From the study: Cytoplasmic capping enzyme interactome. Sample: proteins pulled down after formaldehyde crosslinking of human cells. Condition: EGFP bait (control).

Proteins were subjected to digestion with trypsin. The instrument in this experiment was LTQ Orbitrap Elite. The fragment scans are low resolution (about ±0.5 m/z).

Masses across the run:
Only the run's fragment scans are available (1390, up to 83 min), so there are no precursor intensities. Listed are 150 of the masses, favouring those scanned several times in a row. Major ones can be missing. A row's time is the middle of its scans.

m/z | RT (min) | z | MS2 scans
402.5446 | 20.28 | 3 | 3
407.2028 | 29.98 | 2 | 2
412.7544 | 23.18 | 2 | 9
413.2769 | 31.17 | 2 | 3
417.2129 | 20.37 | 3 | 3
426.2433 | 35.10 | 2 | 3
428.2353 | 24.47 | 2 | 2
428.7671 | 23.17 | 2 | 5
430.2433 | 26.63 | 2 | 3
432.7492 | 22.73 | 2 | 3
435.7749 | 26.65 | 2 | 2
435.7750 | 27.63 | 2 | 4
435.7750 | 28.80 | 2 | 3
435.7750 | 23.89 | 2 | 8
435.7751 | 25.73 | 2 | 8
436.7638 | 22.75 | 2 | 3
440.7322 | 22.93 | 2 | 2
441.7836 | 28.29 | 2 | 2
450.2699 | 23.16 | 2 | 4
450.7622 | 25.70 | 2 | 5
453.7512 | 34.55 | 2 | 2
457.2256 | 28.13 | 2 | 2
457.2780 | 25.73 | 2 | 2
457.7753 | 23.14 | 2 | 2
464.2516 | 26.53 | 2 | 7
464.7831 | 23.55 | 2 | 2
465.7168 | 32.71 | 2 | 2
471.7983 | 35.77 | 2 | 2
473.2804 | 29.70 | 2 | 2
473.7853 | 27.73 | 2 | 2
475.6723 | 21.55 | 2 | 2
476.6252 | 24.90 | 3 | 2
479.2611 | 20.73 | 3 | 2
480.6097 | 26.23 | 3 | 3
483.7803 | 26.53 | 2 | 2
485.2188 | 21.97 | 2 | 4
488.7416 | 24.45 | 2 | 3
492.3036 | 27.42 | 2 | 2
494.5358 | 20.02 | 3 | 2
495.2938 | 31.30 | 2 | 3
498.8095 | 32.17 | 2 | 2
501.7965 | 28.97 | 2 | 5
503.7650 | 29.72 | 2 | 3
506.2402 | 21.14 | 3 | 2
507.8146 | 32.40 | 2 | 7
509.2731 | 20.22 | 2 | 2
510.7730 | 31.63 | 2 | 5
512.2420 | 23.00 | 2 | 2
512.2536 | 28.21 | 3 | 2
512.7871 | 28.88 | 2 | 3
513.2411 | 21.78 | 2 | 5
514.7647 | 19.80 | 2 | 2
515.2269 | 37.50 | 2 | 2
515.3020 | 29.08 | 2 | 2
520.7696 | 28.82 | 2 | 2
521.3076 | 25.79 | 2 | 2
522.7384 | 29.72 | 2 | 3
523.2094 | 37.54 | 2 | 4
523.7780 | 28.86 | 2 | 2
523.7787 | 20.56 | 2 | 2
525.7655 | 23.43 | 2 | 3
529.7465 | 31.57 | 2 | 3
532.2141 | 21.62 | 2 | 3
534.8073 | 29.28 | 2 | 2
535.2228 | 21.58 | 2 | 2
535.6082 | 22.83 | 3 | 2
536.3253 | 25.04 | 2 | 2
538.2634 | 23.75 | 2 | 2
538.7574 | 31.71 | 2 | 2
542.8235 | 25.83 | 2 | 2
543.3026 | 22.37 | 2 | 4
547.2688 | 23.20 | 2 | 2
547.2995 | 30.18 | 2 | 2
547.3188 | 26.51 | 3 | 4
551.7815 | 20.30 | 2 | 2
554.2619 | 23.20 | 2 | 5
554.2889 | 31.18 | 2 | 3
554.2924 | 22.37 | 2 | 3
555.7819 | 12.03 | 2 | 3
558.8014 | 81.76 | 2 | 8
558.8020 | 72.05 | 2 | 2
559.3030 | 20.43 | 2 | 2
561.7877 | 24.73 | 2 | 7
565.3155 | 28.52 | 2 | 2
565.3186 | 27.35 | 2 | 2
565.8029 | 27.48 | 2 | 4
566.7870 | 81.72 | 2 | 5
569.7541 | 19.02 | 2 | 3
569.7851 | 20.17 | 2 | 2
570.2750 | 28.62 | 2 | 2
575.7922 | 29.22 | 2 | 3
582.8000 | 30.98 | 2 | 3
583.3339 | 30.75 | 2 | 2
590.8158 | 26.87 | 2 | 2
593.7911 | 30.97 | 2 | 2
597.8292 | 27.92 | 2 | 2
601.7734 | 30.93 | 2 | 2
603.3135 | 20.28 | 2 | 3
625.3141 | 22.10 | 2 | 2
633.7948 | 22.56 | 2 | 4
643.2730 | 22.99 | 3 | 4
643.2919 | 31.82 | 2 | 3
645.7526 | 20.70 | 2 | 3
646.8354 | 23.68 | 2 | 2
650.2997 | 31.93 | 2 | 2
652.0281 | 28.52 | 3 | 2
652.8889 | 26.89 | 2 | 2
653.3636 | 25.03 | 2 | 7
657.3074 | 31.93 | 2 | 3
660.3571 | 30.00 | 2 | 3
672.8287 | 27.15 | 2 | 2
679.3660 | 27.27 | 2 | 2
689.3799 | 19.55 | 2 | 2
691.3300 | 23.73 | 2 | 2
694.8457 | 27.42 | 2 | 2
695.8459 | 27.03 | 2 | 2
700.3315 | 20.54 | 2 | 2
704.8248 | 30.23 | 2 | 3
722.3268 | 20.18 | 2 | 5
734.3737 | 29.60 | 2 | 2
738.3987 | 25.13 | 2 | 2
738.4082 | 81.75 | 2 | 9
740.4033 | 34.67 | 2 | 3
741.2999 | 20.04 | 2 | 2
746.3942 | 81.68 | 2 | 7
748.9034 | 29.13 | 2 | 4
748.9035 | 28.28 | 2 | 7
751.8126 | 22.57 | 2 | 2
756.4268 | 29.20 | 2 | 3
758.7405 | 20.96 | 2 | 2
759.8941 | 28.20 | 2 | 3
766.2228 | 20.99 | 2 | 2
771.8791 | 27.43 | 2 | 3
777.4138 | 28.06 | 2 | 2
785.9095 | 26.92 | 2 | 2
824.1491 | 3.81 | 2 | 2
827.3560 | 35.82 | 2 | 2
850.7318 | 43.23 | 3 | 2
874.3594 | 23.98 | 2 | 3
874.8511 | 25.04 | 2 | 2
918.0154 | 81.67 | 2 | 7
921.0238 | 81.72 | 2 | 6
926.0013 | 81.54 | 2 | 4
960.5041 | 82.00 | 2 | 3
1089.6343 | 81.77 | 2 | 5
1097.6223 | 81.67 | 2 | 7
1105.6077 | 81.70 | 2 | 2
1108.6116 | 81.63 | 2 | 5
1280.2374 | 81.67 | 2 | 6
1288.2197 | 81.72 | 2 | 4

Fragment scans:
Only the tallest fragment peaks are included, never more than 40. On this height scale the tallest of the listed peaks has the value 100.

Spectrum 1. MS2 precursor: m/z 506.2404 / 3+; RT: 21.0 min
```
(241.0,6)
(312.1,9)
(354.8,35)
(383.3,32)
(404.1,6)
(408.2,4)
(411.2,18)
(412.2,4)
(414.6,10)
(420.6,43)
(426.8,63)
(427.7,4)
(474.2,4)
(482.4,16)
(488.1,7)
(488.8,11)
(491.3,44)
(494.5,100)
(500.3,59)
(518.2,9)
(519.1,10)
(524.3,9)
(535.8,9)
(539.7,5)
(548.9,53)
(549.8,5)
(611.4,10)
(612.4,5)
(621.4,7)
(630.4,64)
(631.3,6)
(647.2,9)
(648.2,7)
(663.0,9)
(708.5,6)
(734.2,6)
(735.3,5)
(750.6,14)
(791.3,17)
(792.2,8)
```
Labelled peaks:
m/z 241.0: b2-NH3
m/z 312.1: y2
m/z 354.8: y6++
m/z 383.3: y7++
m/z 404.1: b3-NH3
m/z 411.2: y3
m/z 412.2: y3 isotope
m/z 420.6: y11+++
m/z 426.8: y8++
m/z 482.4: y9-H2O++
m/z 488.1: b9-H2O++
m/z 491.3: y9++
m/z 500.3: prec-H2O+++
m/z 518.2: b4-H2O
m/z 519.1: b4-NH3
m/z 524.3: y4
m/z 548.9: y10++
m/z 611.4: y5
m/z 612.4: y5 isotope
m/z 621.4: y11-H2O++
m/z 630.4: y11++
m/z 647.2: b5-H2O
m/z 663.0: b12-H2O++
m/z 708.5: y6
m/z 734.2: b6-H2O
m/z 791.3: b7-H2O
m/z 792.2: b7-H2O isotope
Assignment: QEYDESGPSIVHR (high)
From: Actin, cytoplasmic 2 (ACTG1, P63261) (or a close relative)

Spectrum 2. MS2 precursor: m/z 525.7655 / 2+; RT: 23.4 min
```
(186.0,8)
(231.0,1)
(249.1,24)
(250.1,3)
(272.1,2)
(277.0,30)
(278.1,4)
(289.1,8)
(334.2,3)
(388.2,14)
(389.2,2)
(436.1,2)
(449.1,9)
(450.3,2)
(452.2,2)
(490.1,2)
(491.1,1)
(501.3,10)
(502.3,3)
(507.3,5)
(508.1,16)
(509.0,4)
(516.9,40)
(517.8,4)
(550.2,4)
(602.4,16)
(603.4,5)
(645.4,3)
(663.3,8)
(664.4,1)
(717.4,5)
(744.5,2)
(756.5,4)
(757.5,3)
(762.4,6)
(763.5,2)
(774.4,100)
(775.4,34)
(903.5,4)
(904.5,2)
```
Labelled peaks:
m/z 249.1: a2
m/z 277.0: b2
m/z 289.1: y2
m/z 334.2: b3
m/z 388.2: y3
m/z 389.2: y3 isotope
m/z 449.1: b4
m/z 450.3: b4 isotope
m/z 452.2: y8++
m/z 501.3: y4
m/z 502.3: y4 isotope
m/z 516.9: prec-H2O++
m/z 550.2: b5
m/z 602.4: y5
m/z 603.4: y5 isotope
m/z 645.4: b6-H2O
m/z 663.3: b6
m/z 664.4: b6 isotope
m/z 717.4: y6
m/z 756.5: y7-H2O
m/z 762.4: b7
m/z 763.5: b7 isotope
m/z 774.4: y7
m/z 775.4: y7 isotope
m/z 903.5: y8
m/z 904.5: y8 isotope
Assignment: FEGDTLVNR (high)
From: Green fluorescent protein (GFP, P42212, Aequorea victoria)

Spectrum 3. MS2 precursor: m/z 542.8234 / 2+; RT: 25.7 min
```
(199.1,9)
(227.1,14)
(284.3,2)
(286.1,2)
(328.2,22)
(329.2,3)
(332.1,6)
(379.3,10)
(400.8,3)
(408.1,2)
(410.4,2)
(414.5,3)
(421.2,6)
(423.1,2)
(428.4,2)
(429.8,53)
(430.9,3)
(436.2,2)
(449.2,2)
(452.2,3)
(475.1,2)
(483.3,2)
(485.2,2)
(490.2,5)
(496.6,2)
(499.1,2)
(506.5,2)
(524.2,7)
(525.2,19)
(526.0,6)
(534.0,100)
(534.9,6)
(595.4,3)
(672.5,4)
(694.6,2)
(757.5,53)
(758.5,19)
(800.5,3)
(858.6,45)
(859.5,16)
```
Labelled peaks:
m/z 199.1: a2
m/z 227.1: b2
m/z 328.2: b3
m/z 379.3: y7++
m/z 429.8: y8++
m/z 490.2: y4
m/z 534.0: prec-H2O++
m/z 595.4: b6
m/z 694.6: b7
m/z 757.5: y7
m/z 758.5: y7 isotope
m/z 858.6: y8
m/z 859.5: y8 isotope
Assignment: LITPAVVSER (high)
From: Small ribosomal subunit protein eS25 (RPS25, P62851)

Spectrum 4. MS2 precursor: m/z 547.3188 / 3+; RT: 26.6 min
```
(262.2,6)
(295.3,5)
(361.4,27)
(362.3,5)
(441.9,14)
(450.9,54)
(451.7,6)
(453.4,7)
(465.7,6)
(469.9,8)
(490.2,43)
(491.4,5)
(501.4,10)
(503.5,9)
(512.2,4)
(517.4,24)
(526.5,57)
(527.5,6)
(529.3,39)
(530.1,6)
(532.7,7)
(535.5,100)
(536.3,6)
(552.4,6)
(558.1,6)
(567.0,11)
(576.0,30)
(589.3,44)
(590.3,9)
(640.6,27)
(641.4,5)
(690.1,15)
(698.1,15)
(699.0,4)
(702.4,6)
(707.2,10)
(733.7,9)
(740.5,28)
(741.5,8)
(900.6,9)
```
Labelled peaks:
m/z 262.2: y2
m/z 295.3: y5++
m/z 361.4: y3
m/z 362.3: y3 isotope
m/z 441.9: y8-H2O++
m/z 450.9: y8++
m/z 453.4: b4
m/z 469.9: b9++
m/z 490.2: y4
m/z 491.4: y4 isotope
m/z 501.4: y9++
m/z 517.4: b10-H2O++
m/z 526.5: b10++
m/z 552.4: b5
m/z 567.0: b11-H2O++
m/z 576.0: b11++
m/z 589.3: y5
m/z 590.3: y5 isotope
m/z 640.6: b12++
m/z 690.1: b13++
m/z 698.1: y13-H2O++
m/z 702.4: y6
m/z 707.2: y13++
m/z 733.7: b14++
m/z 740.5: b7
m/z 741.5: b7 isotope
m/z 900.6: y8
Assignment: KVPQVSTPTLVEVSR (high)
From: Albumin (ALB, P02769, Bos taurus), a common contaminant

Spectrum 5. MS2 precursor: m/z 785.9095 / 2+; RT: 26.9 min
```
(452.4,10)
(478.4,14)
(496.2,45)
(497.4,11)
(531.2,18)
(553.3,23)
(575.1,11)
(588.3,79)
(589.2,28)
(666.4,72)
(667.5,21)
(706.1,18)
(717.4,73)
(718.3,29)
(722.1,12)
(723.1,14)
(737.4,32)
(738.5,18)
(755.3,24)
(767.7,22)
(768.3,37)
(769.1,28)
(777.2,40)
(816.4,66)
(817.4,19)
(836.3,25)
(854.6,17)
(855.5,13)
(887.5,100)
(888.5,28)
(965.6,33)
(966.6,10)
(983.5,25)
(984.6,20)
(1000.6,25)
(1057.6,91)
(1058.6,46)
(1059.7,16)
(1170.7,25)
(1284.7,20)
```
Labelled peaks:
m/z 496.2: b7-H2O
m/z 497.4: b7-H2O isotope
m/z 531.2: y5
m/z 553.3: b8-H2O
m/z 588.3: y6
m/z 589.2: y6 isotope
m/z 666.4: b9-H2O
m/z 667.5: b9-H2O isotope
m/z 717.4: y7
m/z 718.3: y7 isotope
m/z 722.1: y16++
m/z 737.4: b10-H2O
m/z 738.5: b10-H2O isotope
m/z 755.3: b10
m/z 777.2: prec-H2O++
m/z 816.4: y8
m/z 817.4: y8 isotope
m/z 887.5: y9
m/z 888.5: y9 isotope
m/z 983.5: b12
m/z 1000.6: y10
m/z 1057.6: y11
m/z 1058.6: y11 isotope
m/z 1170.7: y12
m/z 1284.7: y14
Assignment: GAGTGGLGLAVEGPSEAK (high)
From: Filamin-A (FLNA, P21333)

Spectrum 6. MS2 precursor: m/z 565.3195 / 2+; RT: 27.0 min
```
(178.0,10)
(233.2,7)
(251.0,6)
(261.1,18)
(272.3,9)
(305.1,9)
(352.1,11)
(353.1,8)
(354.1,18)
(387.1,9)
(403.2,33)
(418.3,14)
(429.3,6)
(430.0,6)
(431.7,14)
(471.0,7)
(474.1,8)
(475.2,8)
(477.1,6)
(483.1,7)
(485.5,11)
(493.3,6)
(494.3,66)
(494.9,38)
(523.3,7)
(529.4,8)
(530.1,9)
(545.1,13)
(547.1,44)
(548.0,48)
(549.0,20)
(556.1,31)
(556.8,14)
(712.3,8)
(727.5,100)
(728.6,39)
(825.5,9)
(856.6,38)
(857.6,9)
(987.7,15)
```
Labelled peaks:
m/z 305.1: y3
m/z 403.2: b4
m/z 418.3: y4
m/z 485.5: y9-H2O++
m/z 494.3: y9++
m/z 530.1: y10++
m/z 556.1: prec-H2O++
m/z 712.3: b7
m/z 727.5: y7
m/z 728.6: y7 isotope
m/z 825.5: b8
m/z 856.6: y8
m/z 857.6: y8 isotope
m/z 987.7: y9
Assignment: AAMEPIVISAK (high)
From: Talin-1 (TLN1, Q9Y490)

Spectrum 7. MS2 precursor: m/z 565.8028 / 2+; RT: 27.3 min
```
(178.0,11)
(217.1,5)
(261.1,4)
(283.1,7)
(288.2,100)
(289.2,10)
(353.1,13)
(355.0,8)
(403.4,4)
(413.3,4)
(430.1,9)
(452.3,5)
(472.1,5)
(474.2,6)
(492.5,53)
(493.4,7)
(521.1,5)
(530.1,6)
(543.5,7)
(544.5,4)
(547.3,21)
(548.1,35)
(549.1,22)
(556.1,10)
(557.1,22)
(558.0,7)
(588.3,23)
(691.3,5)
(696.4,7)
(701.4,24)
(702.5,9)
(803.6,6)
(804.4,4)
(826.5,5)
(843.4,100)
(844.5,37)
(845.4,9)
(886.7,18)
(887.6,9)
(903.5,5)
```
Labelled peaks:
m/z 217.1: a2
m/z 288.2: y2
m/z 403.4: y3
m/z 413.3: b4-NH3
m/z 430.1: b4
m/z 474.2: y4
m/z 492.5: y9++
m/z 557.1: prec-H2O++
m/z 588.3: y5
m/z 701.4: y6
m/z 702.5: y6 isotope
m/z 843.4: b8
m/z 844.5: b8 isotope
Assignment: FPGQLNADLR (high)
From: Tubulin beta chain (TUBB, P07437) (or a close relative)

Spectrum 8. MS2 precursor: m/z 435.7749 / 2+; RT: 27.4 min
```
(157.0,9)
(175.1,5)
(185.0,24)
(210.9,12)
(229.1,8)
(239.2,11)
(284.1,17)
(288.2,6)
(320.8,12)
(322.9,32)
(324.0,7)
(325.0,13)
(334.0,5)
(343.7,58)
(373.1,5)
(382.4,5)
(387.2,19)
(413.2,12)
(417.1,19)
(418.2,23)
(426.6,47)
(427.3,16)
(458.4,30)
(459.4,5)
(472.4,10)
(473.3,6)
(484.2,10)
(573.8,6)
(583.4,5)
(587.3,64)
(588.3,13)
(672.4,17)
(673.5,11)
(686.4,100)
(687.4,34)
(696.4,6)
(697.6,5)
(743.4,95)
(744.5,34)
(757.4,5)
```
Labelled peaks:
m/z 157.0: a2 or y1-H2O
m/z 175.1: y1
m/z 185.0: b2
m/z 284.1: b3
m/z 288.2: y2
m/z 343.7: y6++
m/z 387.2: y3
m/z 413.2: b4
m/z 426.6: prec-H2O++
m/z 458.4: y4
m/z 459.4: y4 isotope
m/z 484.2: b5
m/z 583.4: b6
m/z 587.3: y5
m/z 588.3: y5 isotope
m/z 686.4: y6
m/z 687.4: y6 isotope
m/z 696.4: b7
m/z 757.4: y7
Assignment: LAVEAVLR (high)
From: T-complex protein 1 subunit beta (CCT2, P78371)

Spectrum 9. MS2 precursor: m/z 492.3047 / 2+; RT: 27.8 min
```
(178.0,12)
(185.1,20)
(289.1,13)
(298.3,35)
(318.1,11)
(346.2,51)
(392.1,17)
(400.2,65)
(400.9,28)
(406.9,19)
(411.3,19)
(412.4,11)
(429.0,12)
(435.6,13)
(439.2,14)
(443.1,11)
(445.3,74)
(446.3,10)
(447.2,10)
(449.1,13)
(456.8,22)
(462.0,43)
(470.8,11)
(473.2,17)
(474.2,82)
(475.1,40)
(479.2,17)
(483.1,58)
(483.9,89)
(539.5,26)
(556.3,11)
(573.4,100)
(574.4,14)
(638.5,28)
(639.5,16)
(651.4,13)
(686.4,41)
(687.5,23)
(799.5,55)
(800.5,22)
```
Labelled peaks:
m/z 185.1: b2
m/z 289.1: y2
m/z 298.3: b3
m/z 346.2: y3
m/z 400.2: y7++
m/z 411.3: b4
m/z 445.3: y4
m/z 446.3: y4 isotope
m/z 483.1: prec-H2O++
m/z 539.5: b5
m/z 556.3: y5-NH3
m/z 573.4: y5
m/z 574.4: y5 isotope
m/z 638.5: b6
m/z 686.4: y6
m/z 687.5: y6 isotope
m/z 799.5: y7
m/z 800.5: y7 isotope
Assignment: LAILQVGNR (high)
From: C-1-tetrahydrofolate synthase, cytoplasmic (MTHFD1, P11586)

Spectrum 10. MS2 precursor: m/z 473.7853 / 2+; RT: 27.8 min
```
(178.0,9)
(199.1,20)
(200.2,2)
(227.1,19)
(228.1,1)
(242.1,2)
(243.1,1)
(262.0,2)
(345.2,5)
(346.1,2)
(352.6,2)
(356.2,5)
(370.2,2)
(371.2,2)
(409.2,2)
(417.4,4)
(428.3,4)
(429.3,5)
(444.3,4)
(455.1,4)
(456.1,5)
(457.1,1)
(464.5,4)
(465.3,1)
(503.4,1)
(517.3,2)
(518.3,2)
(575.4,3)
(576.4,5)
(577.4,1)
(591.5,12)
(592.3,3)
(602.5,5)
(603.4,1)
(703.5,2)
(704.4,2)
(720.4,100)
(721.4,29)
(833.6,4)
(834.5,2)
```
Labelled peaks:
m/z 199.1: a2
m/z 227.1: b2
m/z 345.2: y3
m/z 356.2: b3
m/z 417.4: y7++
m/z 444.3: y4
m/z 591.5: y5
m/z 592.3: y5 isotope
m/z 602.5: b5
m/z 603.4: b5 isotope
m/z 720.4: y6
m/z 721.4: y6 isotope
m/z 833.6: y7
m/z 834.5: y7 isotope
Assignment: IIEFVPTK (high)
From: Acetyl-CoA carboxylase 1 (ACACA, Q13085)

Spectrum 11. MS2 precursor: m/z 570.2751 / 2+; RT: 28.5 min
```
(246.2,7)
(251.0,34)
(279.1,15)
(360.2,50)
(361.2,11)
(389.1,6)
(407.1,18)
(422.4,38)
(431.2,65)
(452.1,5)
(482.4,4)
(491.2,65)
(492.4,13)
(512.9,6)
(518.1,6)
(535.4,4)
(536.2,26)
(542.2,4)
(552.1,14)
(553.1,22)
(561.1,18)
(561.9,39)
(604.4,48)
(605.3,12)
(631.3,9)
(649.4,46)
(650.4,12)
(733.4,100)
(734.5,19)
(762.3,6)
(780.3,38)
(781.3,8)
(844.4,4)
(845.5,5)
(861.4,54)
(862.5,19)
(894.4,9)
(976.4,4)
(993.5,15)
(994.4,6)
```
Labelled peaks:
m/z 246.2: y2
m/z 251.0: a2
m/z 279.1: b2
m/z 360.2: y3
m/z 361.2: y3 isotope
m/z 389.1: b3-H2O
m/z 407.1: b3
m/z 431.2: y7++
m/z 491.2: y4
m/z 492.4: y4 isotope
m/z 512.9: y8++
m/z 518.1: b4-H2O
m/z 536.2: b4
m/z 561.1: prec-H2O++
m/z 604.4: y5
m/z 605.3: y5 isotope
m/z 631.3: b5-H2O
m/z 649.4: b5
m/z 650.4: b5 isotope
m/z 733.4: y6
m/z 734.5: y6 isotope
m/z 762.3: b6-H2O
m/z 780.3: b6
m/z 781.3: b6 isotope
m/z 844.4: y7-NH3
m/z 861.4: y7
m/z 862.5: y7 isotope
m/z 894.4: b7
m/z 976.4: b8-NH3
m/z 993.5: b8
m/z 994.4: b8 isotope
Assignment: DYQELMNVK (high)
From: Keratin, type II cytoskeletal 2 epidermal (KRT2, P35908) (or a close relative), a common contaminant

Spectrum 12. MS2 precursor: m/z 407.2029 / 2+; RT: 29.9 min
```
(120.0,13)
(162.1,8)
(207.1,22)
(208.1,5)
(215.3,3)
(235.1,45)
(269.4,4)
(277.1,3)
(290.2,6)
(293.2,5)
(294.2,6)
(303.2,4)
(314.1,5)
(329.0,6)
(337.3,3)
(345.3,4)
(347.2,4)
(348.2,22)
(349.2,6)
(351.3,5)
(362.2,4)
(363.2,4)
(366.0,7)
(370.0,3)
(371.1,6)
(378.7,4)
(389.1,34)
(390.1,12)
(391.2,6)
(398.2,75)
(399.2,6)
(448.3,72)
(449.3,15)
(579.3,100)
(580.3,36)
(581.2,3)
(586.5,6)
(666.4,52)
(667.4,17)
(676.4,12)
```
Labelled peaks:
m/z 207.1: a2
m/z 235.1: b2
m/z 277.1: y2-NH3
m/z 290.2: y5++
m/z 294.2: y2
m/z 348.2: b3-H2O
m/z 351.3: y3
m/z 366.0: b3
m/z 398.2: prec-H2O++
m/z 448.3: y4
m/z 449.3: y4 isotope
m/z 579.3: y5
m/z 580.3: y5 isotope
m/z 666.4: y6
Assignment: FSMPGFK (high)
From: Neuroblast differentiation-associated protein AHNAK (AHNAK, Q09666)

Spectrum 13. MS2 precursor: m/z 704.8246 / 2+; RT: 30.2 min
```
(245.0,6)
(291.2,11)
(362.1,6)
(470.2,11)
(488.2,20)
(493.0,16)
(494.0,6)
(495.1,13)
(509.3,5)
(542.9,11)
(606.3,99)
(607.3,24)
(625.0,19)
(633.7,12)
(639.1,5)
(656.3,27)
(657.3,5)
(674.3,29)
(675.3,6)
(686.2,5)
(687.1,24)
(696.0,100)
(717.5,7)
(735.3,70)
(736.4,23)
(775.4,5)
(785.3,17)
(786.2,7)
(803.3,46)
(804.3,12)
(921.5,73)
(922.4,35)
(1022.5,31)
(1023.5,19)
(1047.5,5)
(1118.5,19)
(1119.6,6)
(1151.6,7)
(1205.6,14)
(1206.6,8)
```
Labelled peaks:
m/z 291.2: y3
m/z 362.1: y4
m/z 470.2: b5-H2O
m/z 488.2: b5
m/z 509.3: y5
m/z 606.3: y6
m/z 607.3: y6 isotope
m/z 633.7: y11++
m/z 656.3: b6-H2O
m/z 657.3: b6-H2O isotope
m/z 674.3: b6
m/z 675.3: b6 isotope
m/z 696.0: prec-H2O++
m/z 717.5: y7-H2O
m/z 735.3: y7
m/z 736.4: y7 isotope
m/z 775.4: a7
m/z 785.3: b7-H2O
m/z 786.2: b7-H2O isotope
m/z 803.3: b7
m/z 804.3: b7 isotope
m/z 921.5: y8
m/z 922.4: y8 isotope
m/z 1022.5: y9
m/z 1023.5: y9 isotope
m/z 1047.5: b9
m/z 1118.5: b10
m/z 1119.6: b10 isotope
m/z 1151.6: y10
m/z 1205.6: b11
m/z 1206.6: b11 isotope
Assignment: AADETWEPFASGK (high)
From: Transthyretin (TTR, O46375, Bos taurus), a common contaminant

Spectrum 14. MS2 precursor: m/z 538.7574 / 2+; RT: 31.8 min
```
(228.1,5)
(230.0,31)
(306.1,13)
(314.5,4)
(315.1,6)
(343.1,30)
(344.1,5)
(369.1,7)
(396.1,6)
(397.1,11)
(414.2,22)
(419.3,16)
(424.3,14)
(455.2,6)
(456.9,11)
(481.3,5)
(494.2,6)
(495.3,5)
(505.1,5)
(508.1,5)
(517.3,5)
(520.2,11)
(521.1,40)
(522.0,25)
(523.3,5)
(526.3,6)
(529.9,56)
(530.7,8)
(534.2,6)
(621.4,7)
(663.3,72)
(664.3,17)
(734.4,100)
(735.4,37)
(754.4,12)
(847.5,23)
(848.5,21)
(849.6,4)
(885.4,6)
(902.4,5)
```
Labelled peaks:
m/z 230.0: b2
m/z 306.1: y2
m/z 315.1: a3
m/z 343.1: b3
m/z 396.1: b4-H2O
m/z 397.1: b4-NH3
m/z 414.2: b4
m/z 419.3: y3
m/z 424.3: y7++
m/z 481.3: y8++
m/z 517.3: y4-NH3
m/z 526.3: b5-NH3
m/z 529.9: prec-H2O++
m/z 534.2: y4
m/z 663.3: y5
m/z 664.3: y5 isotope
m/z 734.4: y6
m/z 735.4: y6 isotope
m/z 754.4: b7-NH3
m/z 847.5: y7
m/z 885.4: b8-NH3
m/z 902.4: b8
Assignment: DNLAEDIMR (high)
From: Vimentin (VIM, P08670)

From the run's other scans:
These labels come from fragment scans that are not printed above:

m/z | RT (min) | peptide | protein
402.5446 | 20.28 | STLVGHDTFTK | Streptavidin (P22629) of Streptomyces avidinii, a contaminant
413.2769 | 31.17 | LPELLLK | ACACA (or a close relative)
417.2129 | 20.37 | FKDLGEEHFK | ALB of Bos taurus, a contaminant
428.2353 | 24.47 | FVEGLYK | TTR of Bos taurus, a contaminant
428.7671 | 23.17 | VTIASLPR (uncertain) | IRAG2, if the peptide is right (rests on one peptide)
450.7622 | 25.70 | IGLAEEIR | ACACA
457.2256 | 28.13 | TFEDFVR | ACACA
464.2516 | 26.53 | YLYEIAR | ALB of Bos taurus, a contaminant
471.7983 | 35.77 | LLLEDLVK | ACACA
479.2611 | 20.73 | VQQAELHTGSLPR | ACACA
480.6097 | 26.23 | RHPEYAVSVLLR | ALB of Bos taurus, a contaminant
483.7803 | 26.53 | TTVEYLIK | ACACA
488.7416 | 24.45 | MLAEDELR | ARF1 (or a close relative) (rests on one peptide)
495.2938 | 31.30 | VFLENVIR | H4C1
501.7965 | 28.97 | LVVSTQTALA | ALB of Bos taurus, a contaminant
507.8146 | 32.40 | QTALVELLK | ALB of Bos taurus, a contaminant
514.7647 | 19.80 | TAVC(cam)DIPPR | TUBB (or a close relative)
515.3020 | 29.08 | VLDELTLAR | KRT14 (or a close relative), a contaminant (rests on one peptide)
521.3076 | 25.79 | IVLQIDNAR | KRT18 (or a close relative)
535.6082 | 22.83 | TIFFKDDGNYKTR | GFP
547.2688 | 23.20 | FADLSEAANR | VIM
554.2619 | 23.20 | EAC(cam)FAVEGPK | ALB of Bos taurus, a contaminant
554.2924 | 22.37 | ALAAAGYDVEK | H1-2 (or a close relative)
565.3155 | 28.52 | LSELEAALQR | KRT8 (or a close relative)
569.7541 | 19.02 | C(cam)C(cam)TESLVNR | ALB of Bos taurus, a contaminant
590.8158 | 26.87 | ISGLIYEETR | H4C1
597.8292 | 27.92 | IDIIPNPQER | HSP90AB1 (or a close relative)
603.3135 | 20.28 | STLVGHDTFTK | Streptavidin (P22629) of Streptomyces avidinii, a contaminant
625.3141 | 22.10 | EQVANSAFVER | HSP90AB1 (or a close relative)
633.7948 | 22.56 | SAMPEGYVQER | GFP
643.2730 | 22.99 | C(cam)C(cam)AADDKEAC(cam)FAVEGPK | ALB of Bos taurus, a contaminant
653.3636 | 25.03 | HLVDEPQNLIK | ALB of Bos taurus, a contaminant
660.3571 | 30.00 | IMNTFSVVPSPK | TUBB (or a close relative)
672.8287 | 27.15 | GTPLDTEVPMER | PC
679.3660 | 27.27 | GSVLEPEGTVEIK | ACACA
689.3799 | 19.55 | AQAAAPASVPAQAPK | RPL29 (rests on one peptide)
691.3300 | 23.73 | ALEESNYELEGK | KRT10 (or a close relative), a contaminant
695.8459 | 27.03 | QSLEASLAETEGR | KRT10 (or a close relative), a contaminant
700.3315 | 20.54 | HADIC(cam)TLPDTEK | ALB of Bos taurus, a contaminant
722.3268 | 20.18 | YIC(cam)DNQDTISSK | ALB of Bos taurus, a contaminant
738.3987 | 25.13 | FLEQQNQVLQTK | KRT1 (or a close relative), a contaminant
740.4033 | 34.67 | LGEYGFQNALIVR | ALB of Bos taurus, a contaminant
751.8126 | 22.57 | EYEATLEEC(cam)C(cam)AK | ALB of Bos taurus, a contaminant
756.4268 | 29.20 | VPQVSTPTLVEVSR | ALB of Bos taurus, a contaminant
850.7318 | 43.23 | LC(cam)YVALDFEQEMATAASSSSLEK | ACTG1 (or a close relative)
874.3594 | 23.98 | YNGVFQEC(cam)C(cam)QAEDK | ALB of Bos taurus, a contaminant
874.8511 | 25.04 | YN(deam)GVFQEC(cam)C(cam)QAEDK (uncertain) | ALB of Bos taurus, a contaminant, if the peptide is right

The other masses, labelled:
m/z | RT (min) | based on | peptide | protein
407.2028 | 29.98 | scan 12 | FSMPGFK | AHNAK
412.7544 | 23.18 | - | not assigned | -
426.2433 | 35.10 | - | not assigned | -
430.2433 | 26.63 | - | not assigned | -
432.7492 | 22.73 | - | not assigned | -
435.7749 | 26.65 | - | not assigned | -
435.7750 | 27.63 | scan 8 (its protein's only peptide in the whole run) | LAVEAVLR | CCT2 (rests on one peptide)
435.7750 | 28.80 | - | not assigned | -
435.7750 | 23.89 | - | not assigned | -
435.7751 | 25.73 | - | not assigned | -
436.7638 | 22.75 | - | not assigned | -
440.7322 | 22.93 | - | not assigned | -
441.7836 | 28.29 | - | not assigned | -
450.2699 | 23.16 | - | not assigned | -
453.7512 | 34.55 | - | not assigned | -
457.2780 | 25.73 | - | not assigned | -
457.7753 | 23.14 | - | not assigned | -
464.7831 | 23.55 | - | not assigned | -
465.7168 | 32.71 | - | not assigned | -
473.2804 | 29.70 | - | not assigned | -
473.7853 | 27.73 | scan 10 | IIEFVPTK | ACACA
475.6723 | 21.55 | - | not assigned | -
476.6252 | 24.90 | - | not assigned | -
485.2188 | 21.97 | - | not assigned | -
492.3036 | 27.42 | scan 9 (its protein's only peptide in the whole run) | LAILQVGNR | MTHFD1 (rests on one peptide)
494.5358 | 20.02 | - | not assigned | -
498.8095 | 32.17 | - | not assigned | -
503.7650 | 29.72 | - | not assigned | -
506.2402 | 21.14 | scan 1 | QEYDESGPSIVHR | ACTG1 (or a close relative)
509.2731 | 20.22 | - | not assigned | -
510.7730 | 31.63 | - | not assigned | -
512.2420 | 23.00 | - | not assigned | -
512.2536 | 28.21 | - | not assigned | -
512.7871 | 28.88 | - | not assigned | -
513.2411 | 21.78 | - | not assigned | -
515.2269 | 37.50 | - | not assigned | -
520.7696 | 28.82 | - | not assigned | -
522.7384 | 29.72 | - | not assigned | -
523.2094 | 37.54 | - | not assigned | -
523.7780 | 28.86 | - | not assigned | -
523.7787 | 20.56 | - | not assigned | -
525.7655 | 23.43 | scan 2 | FEGDTLVNR | GFP
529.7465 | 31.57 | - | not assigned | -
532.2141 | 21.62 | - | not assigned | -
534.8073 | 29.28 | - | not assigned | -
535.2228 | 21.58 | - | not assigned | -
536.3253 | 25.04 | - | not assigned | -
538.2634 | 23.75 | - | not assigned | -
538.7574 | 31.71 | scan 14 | DNLAEDIMR | VIM
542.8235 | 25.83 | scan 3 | LITPAVVSER | RPS25
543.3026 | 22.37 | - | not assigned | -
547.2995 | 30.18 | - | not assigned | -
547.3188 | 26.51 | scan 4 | KVPQVSTPTLVEVSR | ALB of Bos taurus, a contaminant
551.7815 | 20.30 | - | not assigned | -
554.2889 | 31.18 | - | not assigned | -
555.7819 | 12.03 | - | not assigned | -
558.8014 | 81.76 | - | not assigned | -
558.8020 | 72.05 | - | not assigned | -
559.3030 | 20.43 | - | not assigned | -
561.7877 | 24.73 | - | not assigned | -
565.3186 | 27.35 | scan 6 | AAMEPIVISAK | TLN1
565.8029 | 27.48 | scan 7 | FPGQLNADLR | TUBB (or a close relative)
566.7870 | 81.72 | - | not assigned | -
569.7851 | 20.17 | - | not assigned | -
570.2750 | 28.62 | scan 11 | DYQELMNVK | KRT2 (or a close relative), a contaminant
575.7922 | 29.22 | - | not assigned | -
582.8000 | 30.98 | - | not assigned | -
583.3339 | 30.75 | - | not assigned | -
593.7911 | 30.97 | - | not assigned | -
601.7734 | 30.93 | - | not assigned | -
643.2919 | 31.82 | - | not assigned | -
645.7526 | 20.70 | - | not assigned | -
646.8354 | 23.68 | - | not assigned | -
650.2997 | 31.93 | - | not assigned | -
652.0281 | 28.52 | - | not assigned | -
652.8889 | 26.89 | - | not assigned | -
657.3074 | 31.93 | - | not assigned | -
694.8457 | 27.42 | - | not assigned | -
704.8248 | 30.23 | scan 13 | AADETWEPFASGK | TTR of Bos taurus, a contaminant
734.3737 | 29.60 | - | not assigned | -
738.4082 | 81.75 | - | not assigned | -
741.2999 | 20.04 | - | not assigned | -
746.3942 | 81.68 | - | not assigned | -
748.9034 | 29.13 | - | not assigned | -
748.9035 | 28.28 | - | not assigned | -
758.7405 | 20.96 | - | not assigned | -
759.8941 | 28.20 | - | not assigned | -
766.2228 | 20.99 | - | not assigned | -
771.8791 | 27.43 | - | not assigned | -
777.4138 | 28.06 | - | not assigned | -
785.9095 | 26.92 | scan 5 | GAGTGGLGLAVEGPSEAK | FLNA
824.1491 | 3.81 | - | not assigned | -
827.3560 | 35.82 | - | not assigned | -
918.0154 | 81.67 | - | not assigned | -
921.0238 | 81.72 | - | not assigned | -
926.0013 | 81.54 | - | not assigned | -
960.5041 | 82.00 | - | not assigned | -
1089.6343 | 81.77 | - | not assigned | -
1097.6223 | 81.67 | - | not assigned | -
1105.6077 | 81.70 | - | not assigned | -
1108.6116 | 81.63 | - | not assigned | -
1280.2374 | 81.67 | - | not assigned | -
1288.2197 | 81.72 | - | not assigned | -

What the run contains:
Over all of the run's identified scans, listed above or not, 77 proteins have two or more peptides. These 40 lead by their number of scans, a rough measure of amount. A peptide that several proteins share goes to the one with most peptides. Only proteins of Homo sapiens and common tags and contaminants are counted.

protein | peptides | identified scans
Albumin (ALB, P02769, Bos taurus), a common contaminant | 37 | 116
Trypsin (P00761, Sus scrofa), a common contaminant | 4 | 68
Acetyl-CoA carboxylase 1 (ACACA, Q13085) | 32 | 50
Filamin-A (FLNA, P21333) | 17 | 18
Vimentin (VIM, P08670) | 12 | 18
Tubulin beta chain (TUBB, P07437) | 6 | 14
Heat shock protein HSP 90-beta (HSP90AB1, P08238) | 11 | 13
Heat shock cognate 71 kDa protein (HSPA8, P11142) | 8 | 13
Actin, cytoplasmic 2 (ACTG1, P63261) (or a close relative) | 5 | 13
Keratin, type II cytoskeletal 1 (KRT1, P04264), a common contaminant | 10 | 12
Keratin, type I cytoskeletal 10 (KRT10, P13645), a common contaminant | 8 | 12
Green fluorescent protein (GFP, P42212, Aequorea victoria) | 5 | 12
Methylcrotonoyl-CoA carboxylase subunit alpha, mitochondrial (MCCC1, Q96RQ3) | 9 | 11
Keratin, type II cytoskeletal 2 epidermal (KRT2, P35908), a common contaminant | 9 | 11
Streptavidin (P22629, Streptomyces avidinii), a common contaminant | 6 | 11
Plectin (PLEC, Q15149) | 10 | 10
Elongation factor 1-alpha 1 (EEF1A1, P68104) (or a close relative) | 6 | 10
Keratin, type II cytoskeletal 8 (KRT8, P05787) | 8 | 9
Histone H4 (H4C1, P62805) | 4 | 9
Transthyretin (TTR, O46375, Bos taurus), a common contaminant | 3 | 8
Annexin A2 (ANXA2, P07355) | 6 | 7
Pyruvate kinase PKM (PKM, P14618) | 6 | 7
Keratin, type I cytoskeletal 18 (KRT18, P05783) | 5 | 7
Histone H1.2 (H1-2, P16403) | 5 | 7
Peroxiredoxin-1 (PRDX1, Q06830) | 6 | 6
Nucleolin (NCL, P19338) | 6 | 6
Elongation factor 2 (EEF2, P13639) | 6 | 6
Pyruvate carboxylase, mitochondrial (PC, P11498) | 5 | 6
Heterogeneous nuclear ribonucleoprotein K (HNRNPK, P61978) | 5 | 5
Fatty acid synthase (FASN, P49327) | 5 | 5
Heterogeneous nuclear ribonucleoprotein U (HNRNPU, Q00839) | 4 | 4
Small ribosomal subunit protein uS4 (RPS9, P46781) | 4 | 4
Small ribosomal subunit protein uS3 (RPS3, P23396) | 4 | 4
Histone H2B type 1-D (H2BC5, P58876) (or a close relative) | 3 | 4
Small ribosomal subunit protein eS4, X isoform (RPS4X, P62701) | 3 | 4
Large ribosomal subunit protein uL30 (RPL7, P18124) | 3 | 3
Small ribosomal subunit protein uS13 (RPS18, P62269) | 3 | 3
Neuroblast differentiation-associated protein AHNAK (AHNAK, Q09666) | 3 | 3
Keratin, type I cytoskeletal 9 (KRT9, P35527), a common contaminant | 3 | 3
Keratin, type II cytoskeletal 5 (KRT5, P13647), a common contaminant | 3 | 3